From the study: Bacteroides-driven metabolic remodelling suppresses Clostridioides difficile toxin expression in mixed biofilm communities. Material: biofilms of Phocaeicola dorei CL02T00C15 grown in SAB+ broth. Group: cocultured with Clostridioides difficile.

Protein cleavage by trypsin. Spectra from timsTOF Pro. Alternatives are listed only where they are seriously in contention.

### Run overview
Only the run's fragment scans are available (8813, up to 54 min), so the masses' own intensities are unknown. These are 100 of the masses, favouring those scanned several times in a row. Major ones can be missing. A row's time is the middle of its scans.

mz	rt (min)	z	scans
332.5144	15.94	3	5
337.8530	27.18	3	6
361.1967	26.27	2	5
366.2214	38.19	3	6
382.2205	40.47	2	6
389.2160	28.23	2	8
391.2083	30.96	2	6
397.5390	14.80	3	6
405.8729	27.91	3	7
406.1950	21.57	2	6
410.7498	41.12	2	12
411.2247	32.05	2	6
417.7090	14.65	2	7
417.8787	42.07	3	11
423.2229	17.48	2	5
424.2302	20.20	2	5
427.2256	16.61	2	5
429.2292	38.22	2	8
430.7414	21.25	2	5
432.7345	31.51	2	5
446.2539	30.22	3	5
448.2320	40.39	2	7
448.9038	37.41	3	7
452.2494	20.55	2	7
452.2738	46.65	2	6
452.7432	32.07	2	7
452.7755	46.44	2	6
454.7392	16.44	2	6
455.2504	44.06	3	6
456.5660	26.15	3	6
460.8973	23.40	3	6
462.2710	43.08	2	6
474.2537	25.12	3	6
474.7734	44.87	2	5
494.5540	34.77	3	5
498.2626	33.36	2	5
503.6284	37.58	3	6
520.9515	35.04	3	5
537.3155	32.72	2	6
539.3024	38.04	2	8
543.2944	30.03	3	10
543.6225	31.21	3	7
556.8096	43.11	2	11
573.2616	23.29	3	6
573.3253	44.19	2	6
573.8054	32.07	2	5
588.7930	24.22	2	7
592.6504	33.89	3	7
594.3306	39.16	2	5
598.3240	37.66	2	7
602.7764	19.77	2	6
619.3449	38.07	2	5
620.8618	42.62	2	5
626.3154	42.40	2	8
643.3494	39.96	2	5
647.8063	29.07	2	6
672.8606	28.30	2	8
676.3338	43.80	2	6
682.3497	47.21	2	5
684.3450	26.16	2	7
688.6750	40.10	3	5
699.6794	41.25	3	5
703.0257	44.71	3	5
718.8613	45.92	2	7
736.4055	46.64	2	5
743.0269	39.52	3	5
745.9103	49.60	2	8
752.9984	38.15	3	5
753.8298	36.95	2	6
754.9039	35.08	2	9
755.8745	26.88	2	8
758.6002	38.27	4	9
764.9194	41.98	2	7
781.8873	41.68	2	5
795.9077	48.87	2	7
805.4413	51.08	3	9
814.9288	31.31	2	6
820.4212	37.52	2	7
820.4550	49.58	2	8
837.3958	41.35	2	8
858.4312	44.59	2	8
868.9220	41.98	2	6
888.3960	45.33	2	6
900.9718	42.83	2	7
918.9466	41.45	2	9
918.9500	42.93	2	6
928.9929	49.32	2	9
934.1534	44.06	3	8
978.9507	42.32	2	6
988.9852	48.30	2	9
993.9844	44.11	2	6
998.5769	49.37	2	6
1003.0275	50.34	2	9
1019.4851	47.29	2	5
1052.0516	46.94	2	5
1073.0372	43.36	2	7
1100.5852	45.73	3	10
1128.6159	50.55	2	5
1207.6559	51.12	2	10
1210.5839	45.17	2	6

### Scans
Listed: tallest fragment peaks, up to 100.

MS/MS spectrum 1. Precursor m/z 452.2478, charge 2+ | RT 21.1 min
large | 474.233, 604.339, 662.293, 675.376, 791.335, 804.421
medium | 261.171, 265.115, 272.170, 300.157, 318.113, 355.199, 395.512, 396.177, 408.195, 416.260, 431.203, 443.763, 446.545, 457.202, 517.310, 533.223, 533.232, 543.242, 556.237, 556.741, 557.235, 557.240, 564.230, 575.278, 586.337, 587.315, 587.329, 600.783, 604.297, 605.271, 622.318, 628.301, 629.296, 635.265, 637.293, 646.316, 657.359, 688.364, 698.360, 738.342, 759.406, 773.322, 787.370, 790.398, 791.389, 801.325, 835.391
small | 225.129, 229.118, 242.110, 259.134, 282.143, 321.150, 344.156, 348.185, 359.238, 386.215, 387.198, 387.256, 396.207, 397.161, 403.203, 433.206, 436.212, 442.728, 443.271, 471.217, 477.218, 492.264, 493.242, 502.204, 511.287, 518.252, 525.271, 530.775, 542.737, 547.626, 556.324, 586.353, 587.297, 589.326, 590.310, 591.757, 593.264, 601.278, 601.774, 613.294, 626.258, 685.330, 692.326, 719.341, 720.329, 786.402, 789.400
Best candidate: VEASTGIAR
Confidence: 0.99
Also possible: none close
Source protein: Heme-binding protein (E1I98_05670, A0A4R4H8T5)
What each peak is: 359.238 is y3, 416.260 is y4, 517.310 is y5, 604.339 is y6, 675.376 is y7, 804.421 is y8, 229.118 is b2, 300.157 is b3, 587.315 is y6-17, 786.402 is y8-18, 282.143 is b3-18

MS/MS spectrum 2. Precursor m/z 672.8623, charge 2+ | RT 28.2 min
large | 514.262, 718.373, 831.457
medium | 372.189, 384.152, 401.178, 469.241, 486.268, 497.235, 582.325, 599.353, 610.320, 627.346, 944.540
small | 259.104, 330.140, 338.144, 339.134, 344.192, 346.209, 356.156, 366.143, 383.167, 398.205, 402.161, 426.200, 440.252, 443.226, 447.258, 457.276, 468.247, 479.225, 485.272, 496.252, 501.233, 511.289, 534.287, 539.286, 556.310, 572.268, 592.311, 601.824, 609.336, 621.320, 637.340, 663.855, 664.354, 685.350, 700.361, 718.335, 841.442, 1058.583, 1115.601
Best candidate: AASGNIIPSSTGAAK
Confidence: 0.99
Also possible: none close
Source protein: Glyceraldehyde-3-phosphate dehydrogenase (gap, A0A076J4V9)
What each peak is: 346.209 is y4, 447.258 is y5, 534.287 is y6, 621.320 is y7, 718.373 is y8, 831.457 is y9, 944.540 is y10, 1058.583 is y11, 1115.601 is y12, 601.824 is y13^2, 637.340 is y14^2, 401.178 is b5, 514.262 is b6, 627.346 is b7, 700.361 is y8-18, 383.167 is b5-18, 384.152 is b5-17, 496.252 is b6-18, 497.235 is b6-17, 609.336 is b7-18, 610.320 is b7-17, 486.268 is a6, 599.353 is a7, 663.855 is parent-18^2, 259.104 is internal-SGN, 330.140 is internal-ASGN, 372.189 is internal-SGNI, 501.233 is internal-PSSTGA, 664.354 is parent-18^2 iso1

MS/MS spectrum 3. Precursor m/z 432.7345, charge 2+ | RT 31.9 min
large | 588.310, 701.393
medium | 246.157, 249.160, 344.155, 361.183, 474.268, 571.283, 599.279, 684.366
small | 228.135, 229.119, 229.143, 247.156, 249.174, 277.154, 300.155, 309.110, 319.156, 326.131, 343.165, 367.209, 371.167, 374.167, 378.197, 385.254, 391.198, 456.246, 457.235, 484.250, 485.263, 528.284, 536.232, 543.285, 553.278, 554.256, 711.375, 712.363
Best candidate: YLNLDAR
Confidence: 0.99
Also possible: none close
Source protein: Uncharacterized protein (CE91St7_28620, A0A076J3A5)
What each peak is: 246.157 is y2, 361.183 is y3, 474.268 is y4, 588.310 is y5, 701.393 is y6, 277.154 is b2, 391.198 is b3, 344.155 is y3-17, 457.235 is y4-17, 571.283 is y5-17, 684.366 is y6-17, 374.167 is b3-17, 249.160 is a2, 228.135 is internal-LN, 229.119 is internal-LD, 300.155 is internal-LDA, 456.246 is internal-LNLD

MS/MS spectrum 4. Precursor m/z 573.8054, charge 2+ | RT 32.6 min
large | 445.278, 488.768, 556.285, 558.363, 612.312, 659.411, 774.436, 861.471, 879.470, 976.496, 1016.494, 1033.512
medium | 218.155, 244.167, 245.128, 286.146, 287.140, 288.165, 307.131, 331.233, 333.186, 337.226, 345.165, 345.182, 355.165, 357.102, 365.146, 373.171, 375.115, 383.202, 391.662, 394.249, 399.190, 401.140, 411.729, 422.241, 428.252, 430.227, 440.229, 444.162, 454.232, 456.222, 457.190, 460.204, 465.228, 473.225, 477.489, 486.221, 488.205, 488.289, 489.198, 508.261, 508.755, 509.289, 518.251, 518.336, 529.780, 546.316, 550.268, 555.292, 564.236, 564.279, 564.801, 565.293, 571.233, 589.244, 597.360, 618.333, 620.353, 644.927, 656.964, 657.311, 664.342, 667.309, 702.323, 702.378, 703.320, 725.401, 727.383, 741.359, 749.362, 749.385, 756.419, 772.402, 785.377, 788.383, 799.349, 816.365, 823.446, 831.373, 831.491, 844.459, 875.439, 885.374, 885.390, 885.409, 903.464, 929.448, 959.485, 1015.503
Best candidate: KTEDDINLAK
Confidence: 0.85
Also possible: none close
Source protein: Relaxase/mobilization nuclease domain-containing protein (GKD17_12025, A0A858XMY8)
What each peak is: 331.233 is y3, 445.278 is y4, 558.363 is y5, 589.244 is b5, 702.323 is b6, 816.365 is b7, 929.448 is b8, 465.228 is b8^2, 428.252 is y4-17, 457.190 is b4-17, 571.233 is b5-18, 799.349 is b7-17, 456.222 is b8-18^2, 564.801 is parent-18^2, 565.293 is parent-17^2

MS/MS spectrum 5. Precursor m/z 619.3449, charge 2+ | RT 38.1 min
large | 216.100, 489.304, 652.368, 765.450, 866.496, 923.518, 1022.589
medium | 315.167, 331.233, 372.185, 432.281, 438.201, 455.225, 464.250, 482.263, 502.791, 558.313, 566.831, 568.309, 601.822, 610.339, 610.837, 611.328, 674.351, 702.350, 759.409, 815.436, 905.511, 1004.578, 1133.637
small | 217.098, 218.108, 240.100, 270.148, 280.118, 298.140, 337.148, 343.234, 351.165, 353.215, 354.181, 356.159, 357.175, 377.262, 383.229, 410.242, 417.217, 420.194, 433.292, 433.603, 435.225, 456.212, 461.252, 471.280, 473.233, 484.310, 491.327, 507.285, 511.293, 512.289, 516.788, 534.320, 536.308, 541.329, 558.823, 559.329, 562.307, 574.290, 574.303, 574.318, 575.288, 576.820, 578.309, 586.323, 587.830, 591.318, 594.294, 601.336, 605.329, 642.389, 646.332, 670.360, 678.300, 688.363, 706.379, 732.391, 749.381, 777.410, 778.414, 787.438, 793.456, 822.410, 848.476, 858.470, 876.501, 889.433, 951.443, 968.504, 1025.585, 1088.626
Best candidate: SQVGTLYGTLAK
Confidence: 0.99
Also possible: none close
Source protein: Nitrogen-fixing protein NifU (CE91St7_28120, A0A076IJZ1)
What each peak is: 331.233 is y3, 432.281 is y4, 489.304 is y5, 652.368 is y6, 765.450 is y7, 383.229 is y7^2, 866.496 is y8, 923.518 is y9, 1022.589 is y10, 216.100 is b2, 315.167 is b3, 372.185 is b4, 473.233 is b5, 586.323 is b6, 749.381 is b7, 848.476 is y8-18, 905.511 is y9-18, 1004.578 is y10-18, 502.791 is y10-18^2, 1133.637 is y11-17, 566.831 is y11-18^2, 298.140 is b3-17, 354.181 is b4-18, 455.225 is b5-18, 456.212 is b5-17, 568.309 is b6-18, 889.433 is b9-18, 610.339 is parent-18^2, 610.837 is parent-17^2, 435.225 is internal-GTLY

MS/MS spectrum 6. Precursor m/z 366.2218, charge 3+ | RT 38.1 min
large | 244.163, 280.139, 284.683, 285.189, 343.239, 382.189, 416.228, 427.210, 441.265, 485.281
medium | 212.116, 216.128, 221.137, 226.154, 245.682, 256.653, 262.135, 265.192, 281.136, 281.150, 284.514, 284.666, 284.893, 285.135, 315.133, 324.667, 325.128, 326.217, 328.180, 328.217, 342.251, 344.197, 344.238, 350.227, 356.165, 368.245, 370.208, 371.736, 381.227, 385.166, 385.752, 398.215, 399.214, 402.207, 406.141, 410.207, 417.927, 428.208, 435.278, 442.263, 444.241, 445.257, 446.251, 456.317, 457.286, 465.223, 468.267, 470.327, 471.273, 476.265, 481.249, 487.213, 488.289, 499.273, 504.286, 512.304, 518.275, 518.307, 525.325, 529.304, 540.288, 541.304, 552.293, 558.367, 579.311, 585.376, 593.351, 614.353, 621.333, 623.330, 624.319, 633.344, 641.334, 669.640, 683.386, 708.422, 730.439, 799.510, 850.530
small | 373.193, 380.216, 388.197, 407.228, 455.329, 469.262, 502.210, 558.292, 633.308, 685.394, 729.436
Best candidate: AAHFITLVPK
Confidence: 0.99
Also possible: none close
Source protein: Antibiotic biosynthesis monooxygenase (FSA04_07825, A0A5C6KWI9)
What each peak is: 244.163 is y2, 343.239 is y3, 456.317 is y4, 280.139 is b3, 427.210 is b4, 540.288 is b5, 641.334 is b6, 226.154 is y2-18, 799.510 is y7-18, 262.135 is b3-18, 623.330 is b6-18, 399.214 is a4, 398.215 is internal-HFI

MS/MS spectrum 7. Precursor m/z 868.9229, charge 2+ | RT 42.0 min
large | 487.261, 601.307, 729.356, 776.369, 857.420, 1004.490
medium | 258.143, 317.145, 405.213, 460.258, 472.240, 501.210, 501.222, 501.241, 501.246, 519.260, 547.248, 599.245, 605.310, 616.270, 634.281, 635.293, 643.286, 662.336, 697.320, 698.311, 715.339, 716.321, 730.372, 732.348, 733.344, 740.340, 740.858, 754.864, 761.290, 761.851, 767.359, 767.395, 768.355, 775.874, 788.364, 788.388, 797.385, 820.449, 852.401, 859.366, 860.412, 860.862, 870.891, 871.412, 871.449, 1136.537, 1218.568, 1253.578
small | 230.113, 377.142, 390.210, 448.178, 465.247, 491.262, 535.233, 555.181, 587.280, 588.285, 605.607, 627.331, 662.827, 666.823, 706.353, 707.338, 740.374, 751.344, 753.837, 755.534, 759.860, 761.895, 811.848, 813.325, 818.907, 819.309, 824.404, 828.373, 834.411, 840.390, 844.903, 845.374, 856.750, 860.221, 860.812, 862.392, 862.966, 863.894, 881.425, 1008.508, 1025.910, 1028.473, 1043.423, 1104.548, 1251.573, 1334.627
Best candidate: SVAFNDVFQQNPNTR
Confidence: 0.99
Also possible: none close
Source protein: Do family serine endopeptidase (QNN11_11035, A0AA95KYA0)
What each peak is: 390.210 is y3, 487.261 is y4, 601.307 is y5, 729.356 is y6, 857.420 is y7, 1004.490 is y8, 1218.568 is y10, 666.823 is y11^2, 740.340 is y12^2, 775.874 is y13^2, 258.143 is b3, 405.213 is b4, 519.260 is b5, 634.281 is b6, 733.344 is b7, 1136.537 is b10, 840.390 is y7-17, 767.359 is y13-17^2, 501.246 is b5-18, 616.270 is b6-18, 715.339 is b7-18, 716.321 is b7-17, 862.392 is b8-18, 491.262 is a5, 860.412 is parent-17^2, 377.142 is internal-FND, 448.178 is internal-AFND, 776.369 is y13^2 iso1

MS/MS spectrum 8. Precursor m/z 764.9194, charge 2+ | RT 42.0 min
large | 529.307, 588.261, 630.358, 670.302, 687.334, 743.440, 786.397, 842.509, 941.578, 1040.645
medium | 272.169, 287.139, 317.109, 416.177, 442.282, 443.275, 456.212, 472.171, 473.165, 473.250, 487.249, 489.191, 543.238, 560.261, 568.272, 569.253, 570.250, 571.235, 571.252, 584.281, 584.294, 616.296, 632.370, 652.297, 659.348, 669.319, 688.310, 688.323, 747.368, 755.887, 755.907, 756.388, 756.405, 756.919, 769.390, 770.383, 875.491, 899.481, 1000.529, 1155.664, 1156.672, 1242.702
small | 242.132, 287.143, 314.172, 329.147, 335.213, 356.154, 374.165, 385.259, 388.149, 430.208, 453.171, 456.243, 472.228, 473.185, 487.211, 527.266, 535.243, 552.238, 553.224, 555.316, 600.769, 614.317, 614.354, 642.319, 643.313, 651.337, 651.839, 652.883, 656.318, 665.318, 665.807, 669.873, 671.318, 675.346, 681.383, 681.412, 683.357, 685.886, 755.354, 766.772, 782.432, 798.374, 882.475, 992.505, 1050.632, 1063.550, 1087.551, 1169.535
Best candidate: TANSDVVVITSGIPR
Confidence: 0.99
Also possible: none close
Source protein: Malate dehydrogenase (mdh, A0A076IW52)
What each peak is: 272.169 is y2, 385.259 is y3, 442.282 is y4, 529.307 is y5, 630.358 is y6, 743.440 is y7, 842.509 is y8, 941.578 is y9, 1040.645 is y10, 1155.664 is y11, 1242.702 is y12, 287.139 is b3, 374.165 is b4, 489.191 is b5, 588.261 is b6, 687.334 is b7, 786.397 is b8, 899.481 is b9, 1000.529 is b10, 1087.551 is b11, 669.873 is y13-18^2, 356.154 is b4-18, 472.171 is b5-17, 570.250 is b6-18, 571.235 is b6-17, 669.319 is b7-18, 670.302 is b7-17, 755.907 is parent-18^2, 756.405 is parent-17^2, 314.172 is internal-DVV, 317.109 is internal-NSD, 416.177 is internal-NSDV, 1156.672 is y11 iso1

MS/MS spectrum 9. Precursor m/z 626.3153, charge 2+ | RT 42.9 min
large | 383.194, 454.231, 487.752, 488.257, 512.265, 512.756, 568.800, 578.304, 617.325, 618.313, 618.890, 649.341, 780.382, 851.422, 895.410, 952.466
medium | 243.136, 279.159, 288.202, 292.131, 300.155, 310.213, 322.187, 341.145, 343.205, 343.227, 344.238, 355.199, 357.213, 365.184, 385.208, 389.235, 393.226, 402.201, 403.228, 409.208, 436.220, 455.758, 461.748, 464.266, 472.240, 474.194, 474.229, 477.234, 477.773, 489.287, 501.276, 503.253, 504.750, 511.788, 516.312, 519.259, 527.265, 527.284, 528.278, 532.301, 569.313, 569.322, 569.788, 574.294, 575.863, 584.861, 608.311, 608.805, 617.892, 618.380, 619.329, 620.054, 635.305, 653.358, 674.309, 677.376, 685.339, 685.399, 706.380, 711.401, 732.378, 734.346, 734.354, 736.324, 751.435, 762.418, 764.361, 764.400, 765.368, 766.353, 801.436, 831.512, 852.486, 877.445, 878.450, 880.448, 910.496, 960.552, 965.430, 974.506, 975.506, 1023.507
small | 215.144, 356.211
Best candidate: EGLTAMANAAFR
Confidence: 0.99
Also possible: none close
Source protein: Fumarate hydratase class I (CE91St7_21190, A0A076IRW1)
What each peak is: 322.187 is y2, 393.226 is y3, 464.266 is y4, 578.304 is y5, 649.341 is y6, 780.382 is y7, 851.422 is y8, 952.466 is y9, 300.155 is b3, 472.240 is b5, 383.194 is b4-18, 454.231 is b5-18

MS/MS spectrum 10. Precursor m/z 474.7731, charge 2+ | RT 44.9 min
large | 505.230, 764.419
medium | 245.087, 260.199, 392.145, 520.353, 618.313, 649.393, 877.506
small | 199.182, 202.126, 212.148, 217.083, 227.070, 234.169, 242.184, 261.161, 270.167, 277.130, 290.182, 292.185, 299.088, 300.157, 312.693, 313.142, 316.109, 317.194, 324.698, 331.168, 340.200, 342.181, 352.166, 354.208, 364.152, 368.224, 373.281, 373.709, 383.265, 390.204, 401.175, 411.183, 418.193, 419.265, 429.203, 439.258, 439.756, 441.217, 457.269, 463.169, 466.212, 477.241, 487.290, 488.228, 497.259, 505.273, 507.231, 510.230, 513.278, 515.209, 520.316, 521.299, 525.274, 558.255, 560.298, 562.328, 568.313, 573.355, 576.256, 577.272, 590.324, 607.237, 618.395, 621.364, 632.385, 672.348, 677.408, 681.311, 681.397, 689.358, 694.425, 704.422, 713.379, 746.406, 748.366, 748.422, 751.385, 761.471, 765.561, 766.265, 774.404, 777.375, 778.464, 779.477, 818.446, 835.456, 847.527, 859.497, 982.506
Best candidate: AIDEFLLK
Confidence: 0.99
Also possible: none close
Source protein: Thioredoxin (trxA, A0A5M5ZW57)
What each peak is: 260.199 is y2, 373.281 is y3, 520.353 is y4, 649.393 is y5, 764.419 is y6, 877.506 is y7, 439.258 is y7^2, 300.157 is b3, 429.203 is b4, 576.256 is b5, 689.358 is b6, 746.406 is y6-18, 373.709 is y6-18^2, 859.497 is y7-18, 411.183 is b4-18, 558.255 is b5-18, 261.161 is internal-FL, 390.204 is internal-EFL, 392.145 is internal-DEF, 505.230 is internal-IDEF

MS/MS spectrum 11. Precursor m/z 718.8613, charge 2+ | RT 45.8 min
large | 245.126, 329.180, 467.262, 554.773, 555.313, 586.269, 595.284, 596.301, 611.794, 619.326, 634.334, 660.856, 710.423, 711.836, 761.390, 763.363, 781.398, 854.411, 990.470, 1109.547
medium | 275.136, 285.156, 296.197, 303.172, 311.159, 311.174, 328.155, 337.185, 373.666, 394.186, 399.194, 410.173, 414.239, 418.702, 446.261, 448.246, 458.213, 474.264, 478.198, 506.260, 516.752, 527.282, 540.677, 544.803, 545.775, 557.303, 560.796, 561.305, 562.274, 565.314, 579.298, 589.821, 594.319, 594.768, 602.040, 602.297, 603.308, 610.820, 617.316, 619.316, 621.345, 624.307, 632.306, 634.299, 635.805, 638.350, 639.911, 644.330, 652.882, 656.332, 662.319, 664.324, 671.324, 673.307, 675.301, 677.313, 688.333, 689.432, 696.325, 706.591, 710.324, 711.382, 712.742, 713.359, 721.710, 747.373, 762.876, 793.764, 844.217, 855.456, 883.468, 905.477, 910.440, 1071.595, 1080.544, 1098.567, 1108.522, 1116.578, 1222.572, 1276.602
Best candidate: ITNPTEFWSVSR
Confidence: 0.99
Also possible: none close
Source protein: Chromosome segregation protein SMC (CE91St7_21040, A0A076J094)
What each peak is: 448.246 is y4, 634.334 is y5, 781.398 is y6, 910.440 is y7, 554.773 is y9^2, 1222.572 is y10, 611.794 is y10^2, 662.319 is y11^2, 329.180 is b3, 527.282 is b5, 656.332 is b6, 245.126 is y2-17, 545.775 is y9-18^2, 311.174 is b3-18

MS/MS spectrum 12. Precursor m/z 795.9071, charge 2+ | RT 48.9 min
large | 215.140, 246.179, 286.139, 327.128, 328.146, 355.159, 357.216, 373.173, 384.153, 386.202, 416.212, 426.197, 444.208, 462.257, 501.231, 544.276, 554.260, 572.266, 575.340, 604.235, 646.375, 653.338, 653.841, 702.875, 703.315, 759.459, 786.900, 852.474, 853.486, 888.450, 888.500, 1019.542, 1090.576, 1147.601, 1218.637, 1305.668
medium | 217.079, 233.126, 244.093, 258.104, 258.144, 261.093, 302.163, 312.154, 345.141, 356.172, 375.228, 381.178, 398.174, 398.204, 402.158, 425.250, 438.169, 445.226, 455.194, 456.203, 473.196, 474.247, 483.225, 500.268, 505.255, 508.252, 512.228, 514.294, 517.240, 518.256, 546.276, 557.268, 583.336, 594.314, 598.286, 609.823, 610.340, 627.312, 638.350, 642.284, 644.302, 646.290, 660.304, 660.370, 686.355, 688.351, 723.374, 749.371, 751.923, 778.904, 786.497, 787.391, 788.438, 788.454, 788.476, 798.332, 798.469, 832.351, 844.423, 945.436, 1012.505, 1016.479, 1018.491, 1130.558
Best candidate: GEVSAGAMELALSEVK
Confidence: 0.99
Also possible: none close
Source protein: DUF4925 domain-containing protein (E1I98_18895, A0A1Y4PBX1)
What each peak is: 246.179 is y2, 375.228 is y3, 462.257 is y4, 575.340 is y5, 646.375 is y6, 759.459 is y7, 888.500 is y8, 1019.542 is y9, 1090.576 is y10, 1147.601 is y11, 1218.637 is y12, 609.823 is y12^2, 1305.668 is y13, 653.338 is y13^2, 702.875 is y14^2, 286.139 is b3, 373.173 is b4, 444.208 is b5, 501.231 is b6, 572.266 is b7, 703.315 is b8, 832.351 is b9, 945.436 is b10, 1016.479 is b11, 357.216 is y3-18, 445.226 is y4-17, 355.159 is b4-18, 426.197 is b5-18, 483.225 is b6-18, 554.260 is b7-18, 258.144 is a3, 416.212 is a5, 544.276 is a7, 786.900 is parent-18^2, 787.391 is parent-17^2, 217.079 is internal-SE, 653.841 is y13^2 iso1

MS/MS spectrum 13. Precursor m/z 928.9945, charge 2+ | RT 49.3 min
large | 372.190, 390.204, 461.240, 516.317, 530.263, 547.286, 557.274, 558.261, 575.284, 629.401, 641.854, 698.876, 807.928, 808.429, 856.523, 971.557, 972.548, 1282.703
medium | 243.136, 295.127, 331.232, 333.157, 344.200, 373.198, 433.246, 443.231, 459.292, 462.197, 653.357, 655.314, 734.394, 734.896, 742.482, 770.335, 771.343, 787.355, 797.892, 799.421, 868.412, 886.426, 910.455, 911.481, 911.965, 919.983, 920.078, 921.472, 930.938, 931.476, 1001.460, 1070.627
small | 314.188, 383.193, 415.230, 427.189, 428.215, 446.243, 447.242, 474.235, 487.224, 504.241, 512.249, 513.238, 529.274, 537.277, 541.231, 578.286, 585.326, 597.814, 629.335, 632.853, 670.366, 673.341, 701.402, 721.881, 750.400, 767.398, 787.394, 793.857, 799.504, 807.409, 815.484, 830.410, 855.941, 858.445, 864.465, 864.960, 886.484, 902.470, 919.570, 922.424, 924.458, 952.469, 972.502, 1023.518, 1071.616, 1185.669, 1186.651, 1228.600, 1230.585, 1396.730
Best candidate: ELFANPDVDGGLIGGAALK
Confidence: 0.99
Also possible: none close
Source protein: Triosephosphate isomerase (tpiA, A0A5M5ZUY7)
What each peak is: 331.232 is y3, 459.292 is y5, 516.317 is y6, 629.401 is y7, 742.482 is y8, 799.504 is y9, 856.523 is y10, 971.557 is y11, 1070.627 is y12, 1185.669 is y13, 1282.703 is y14, 641.854 is y14^2, 1396.730 is y15, 698.876 is y15^2, 734.394 is y16^2, 807.928 is y17^2, 864.465 is y18^2, 243.136 is b2, 390.204 is b3, 461.240 is b4, 575.284 is b5, 787.355 is b7, 886.426 is b8, 1001.460 is b9, 1228.600 is b12, 632.853 is y14-18^2, 799.421 is y17-17^2, 372.190 is b3-18, 443.231 is b4-18, 557.274 is b5-18, 558.261 is b5-17, 655.314 is b6-17, 770.335 is b7-17, 868.412 is b8-18, 433.246 is a4, 547.286 is a5, 919.983 is parent-18^2, 333.157 is internal-FAN, 446.243 is internal-LFAN, 734.896 is y16^2 iso1, 808.429 is y17^2 iso1, 864.960 is y18^2 iso1

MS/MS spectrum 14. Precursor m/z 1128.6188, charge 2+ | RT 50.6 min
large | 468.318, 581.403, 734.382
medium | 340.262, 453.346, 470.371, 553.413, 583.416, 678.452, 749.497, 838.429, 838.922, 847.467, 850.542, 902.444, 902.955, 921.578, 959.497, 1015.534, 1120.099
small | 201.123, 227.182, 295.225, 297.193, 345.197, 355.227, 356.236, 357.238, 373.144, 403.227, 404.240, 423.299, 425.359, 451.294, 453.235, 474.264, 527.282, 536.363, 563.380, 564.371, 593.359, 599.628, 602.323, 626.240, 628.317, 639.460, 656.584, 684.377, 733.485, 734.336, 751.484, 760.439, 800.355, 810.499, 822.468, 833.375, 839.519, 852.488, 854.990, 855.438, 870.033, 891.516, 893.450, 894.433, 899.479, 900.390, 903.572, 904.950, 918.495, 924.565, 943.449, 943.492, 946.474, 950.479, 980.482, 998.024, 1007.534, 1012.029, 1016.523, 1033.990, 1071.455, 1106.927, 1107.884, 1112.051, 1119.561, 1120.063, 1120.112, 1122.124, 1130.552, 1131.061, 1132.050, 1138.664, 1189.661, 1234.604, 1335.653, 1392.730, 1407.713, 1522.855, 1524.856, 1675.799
Best candidate: LILLQPATATDNSAIPYAIDR
Confidence: 0.99
Also possible: none close
Source protein: Alkaline phosphatase (CE91St7_17640, A0A076J593)
What each peak is: 403.227 is y3, 474.264 is y4, 734.382 is y6, 847.467 is y7, 918.495 is y8, 1119.561 is y10, 1234.604 is y11, 1335.653 is y12, 1675.799 is y16, 838.429 is y16^2, 902.444 is y17^2, 1015.534 is y19^2, 340.262 is b3, 453.346 is b4, 581.403 is b5, 678.452 is b6, 749.497 is b7, 850.542 is b8, 921.578 is b9, 1522.855 is b15, 893.450 is y17-18^2, 950.479 is y18-17^2, 564.371 is b5-17, 903.572 is b9-18, 1392.730 is b14-17, 1120.099 is parent-17^2, 468.318 is internal-ILLQ

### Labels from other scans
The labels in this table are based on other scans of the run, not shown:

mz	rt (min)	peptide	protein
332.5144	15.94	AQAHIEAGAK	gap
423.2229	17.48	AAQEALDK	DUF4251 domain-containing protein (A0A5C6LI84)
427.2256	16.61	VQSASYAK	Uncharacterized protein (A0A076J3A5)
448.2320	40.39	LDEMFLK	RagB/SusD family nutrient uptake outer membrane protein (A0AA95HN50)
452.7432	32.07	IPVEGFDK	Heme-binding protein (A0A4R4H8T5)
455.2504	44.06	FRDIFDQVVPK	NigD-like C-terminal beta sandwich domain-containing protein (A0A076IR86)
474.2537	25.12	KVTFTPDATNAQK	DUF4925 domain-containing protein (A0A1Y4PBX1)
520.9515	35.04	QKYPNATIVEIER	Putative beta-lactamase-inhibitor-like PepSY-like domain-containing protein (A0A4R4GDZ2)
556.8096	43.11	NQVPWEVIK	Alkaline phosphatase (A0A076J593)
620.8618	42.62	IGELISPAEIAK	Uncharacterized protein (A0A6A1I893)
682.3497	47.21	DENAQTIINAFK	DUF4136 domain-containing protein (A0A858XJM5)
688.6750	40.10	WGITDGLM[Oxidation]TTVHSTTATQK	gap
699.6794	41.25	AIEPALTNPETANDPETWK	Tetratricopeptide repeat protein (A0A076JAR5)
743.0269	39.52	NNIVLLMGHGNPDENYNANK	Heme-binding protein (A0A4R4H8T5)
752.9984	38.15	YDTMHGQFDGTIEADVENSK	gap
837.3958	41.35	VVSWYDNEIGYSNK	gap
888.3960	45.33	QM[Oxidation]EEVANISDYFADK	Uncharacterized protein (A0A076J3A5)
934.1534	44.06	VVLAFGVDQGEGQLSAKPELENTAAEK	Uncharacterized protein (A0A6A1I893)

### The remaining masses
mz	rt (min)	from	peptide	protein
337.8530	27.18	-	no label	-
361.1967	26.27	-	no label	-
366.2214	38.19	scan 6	AAHFITLVPK	Antibiotic biosynthesis monooxygenase (A0A5C6KWI9)
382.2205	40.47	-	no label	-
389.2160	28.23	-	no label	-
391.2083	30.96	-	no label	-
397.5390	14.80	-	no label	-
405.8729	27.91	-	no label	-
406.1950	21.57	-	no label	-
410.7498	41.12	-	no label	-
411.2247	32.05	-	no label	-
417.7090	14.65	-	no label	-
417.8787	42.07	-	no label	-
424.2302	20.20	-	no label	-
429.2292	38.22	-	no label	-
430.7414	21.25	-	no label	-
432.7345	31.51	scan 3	YLNLDAR	Uncharacterized protein (A0A076J3A5)
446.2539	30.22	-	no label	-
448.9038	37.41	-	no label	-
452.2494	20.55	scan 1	VEASTGIAR	Heme-binding protein (A0A4R4H8T5)
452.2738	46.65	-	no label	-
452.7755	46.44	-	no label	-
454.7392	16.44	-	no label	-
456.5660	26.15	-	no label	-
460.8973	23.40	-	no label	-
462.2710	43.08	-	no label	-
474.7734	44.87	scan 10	AIDEFLLK	trxA
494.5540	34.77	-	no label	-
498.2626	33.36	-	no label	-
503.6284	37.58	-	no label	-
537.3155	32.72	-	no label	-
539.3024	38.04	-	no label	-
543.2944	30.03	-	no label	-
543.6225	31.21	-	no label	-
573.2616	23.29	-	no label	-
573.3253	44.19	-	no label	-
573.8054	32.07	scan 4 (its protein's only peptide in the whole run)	KTEDDINLAK	Relaxase/mobilization nuclease domain-containing protein (A0A858XMY8) (rests on one peptide)
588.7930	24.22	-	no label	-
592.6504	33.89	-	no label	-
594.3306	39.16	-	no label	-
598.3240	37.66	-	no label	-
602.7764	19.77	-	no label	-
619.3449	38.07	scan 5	SQVGTLYGTLAK	Nitrogen-fixing protein NifU (A0A076IJZ1)
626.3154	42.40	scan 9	EGLTAMANAAFR	Fumarate hydratase class I (A0A076IRW1)
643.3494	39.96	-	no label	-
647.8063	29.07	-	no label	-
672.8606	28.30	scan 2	AASGNIIPSSTGAAK	gap
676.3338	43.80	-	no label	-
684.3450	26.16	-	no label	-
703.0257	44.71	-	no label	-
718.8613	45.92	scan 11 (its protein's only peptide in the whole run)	ITNPTEFWSVSR	Chromosome segregation protein SMC (A0A076J094) (rests on one peptide)
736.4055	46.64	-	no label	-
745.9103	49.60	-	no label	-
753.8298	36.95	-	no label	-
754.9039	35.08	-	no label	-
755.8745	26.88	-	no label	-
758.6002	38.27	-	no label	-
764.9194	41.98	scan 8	TANSDVVVITSGIPR	mdh
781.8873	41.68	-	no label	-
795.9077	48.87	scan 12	GEVSAGAMELALSEVK	DUF4925 domain-containing protein (A0A1Y4PBX1)
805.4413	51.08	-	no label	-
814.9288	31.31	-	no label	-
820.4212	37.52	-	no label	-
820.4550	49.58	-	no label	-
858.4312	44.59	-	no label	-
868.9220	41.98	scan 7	SVAFNDVFQQNPNTR	Do family serine endopeptidase (A0AA95KYA0)
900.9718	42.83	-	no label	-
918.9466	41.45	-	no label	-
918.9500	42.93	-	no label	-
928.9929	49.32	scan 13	ELFANPDVDGGLIGGAALK	tpiA
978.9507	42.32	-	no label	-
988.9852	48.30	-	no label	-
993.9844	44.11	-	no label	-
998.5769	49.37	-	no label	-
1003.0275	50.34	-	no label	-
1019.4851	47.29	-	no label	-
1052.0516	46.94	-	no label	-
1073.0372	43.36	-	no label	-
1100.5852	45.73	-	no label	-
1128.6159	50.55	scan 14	LILLQPATATDNSAIPYAIDR	Alkaline phosphatase (A0A076J593)
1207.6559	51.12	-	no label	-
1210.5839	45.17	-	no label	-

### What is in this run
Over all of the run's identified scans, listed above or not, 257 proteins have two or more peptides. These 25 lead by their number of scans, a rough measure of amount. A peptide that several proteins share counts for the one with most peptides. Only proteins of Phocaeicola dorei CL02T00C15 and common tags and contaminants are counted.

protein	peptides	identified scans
DUF4925 domain-containing protein (E1I98_18895, A0A1Y4PBX1)	15	64
Glyceraldehyde-3-phosphate dehydrogenase (gap, A0A076J4V9)	13	61
Heme-binding protein (E1I98_05670, A0A4R4H8T5)	18	58
Putative beta-lactamase-inhibitor-like PepSY-like domain-containing protein (E1I98_17580, A0A4R4GDZ2)	15	53
Phosphoenolpyruvate carboxykinase (ATP) (pckA, A0A5C6KYV7)	22	47
Uncharacterized protein (CE91St7_28620, A0A076J3A5)	12	47
OmpH family outer membrane protein (FSA04_16420, A0A5C6K6X2)	11	40
NigD-like C-terminal beta sandwich domain-containing protein (CE91St7_28160, A0A076IR86)	13	39
Chaperonin GroEL (groL, A0A076J079)	19	37
DUF4270 domain-containing protein (RVH45_03675, A0AAE4LRG6)	17	34
Membrane protein (CE91St7_30020, A0A076IKJ9)	17	33
Malate dehydrogenase (mdh, A0A076IW52)	10	32
SusD/RagB family nutrient-binding outer membrane lipoprotein (CE91St7_06630, A0A0K2HFU7)	17	31
RagB/SusD family nutrient uptake outer membrane protein (E1I98_22265, A0A4R4GBG2)	16	31
Chaperone protein DnaK (dnaK, A0A076IPJ1)	17	30
Tetratricopeptide repeat protein (CE91St7_37060, A0A076JAR5)	15	30
Large ribosomal subunit protein bL12 (rplL, A0A076IUH2)	9	29
Phosphoglycerate kinase (pgk, A0A076J553)	15	27
PCMD domain-containing protein (RVH45_19965, A0AAE4LX53)	11	26
Tetratricopeptide repeat protein (DWW04_04920, A0A0K2HKE3)	11	25
Alkaline phosphatase (CE91St7_17640, A0A076J593)	9	25
Uncharacterized protein (F2Y51_23845, A0A6A1I893)	6	25
Triosephosphate isomerase (tpiA, A0A5M5ZUY7)	6	23
Tetratricopeptide repeat protein (CE91St7_09010, A0AA37KDW6)	14	22
PepSY domain-containing protein (E1J06_09385, A0AAX2R431)	4	22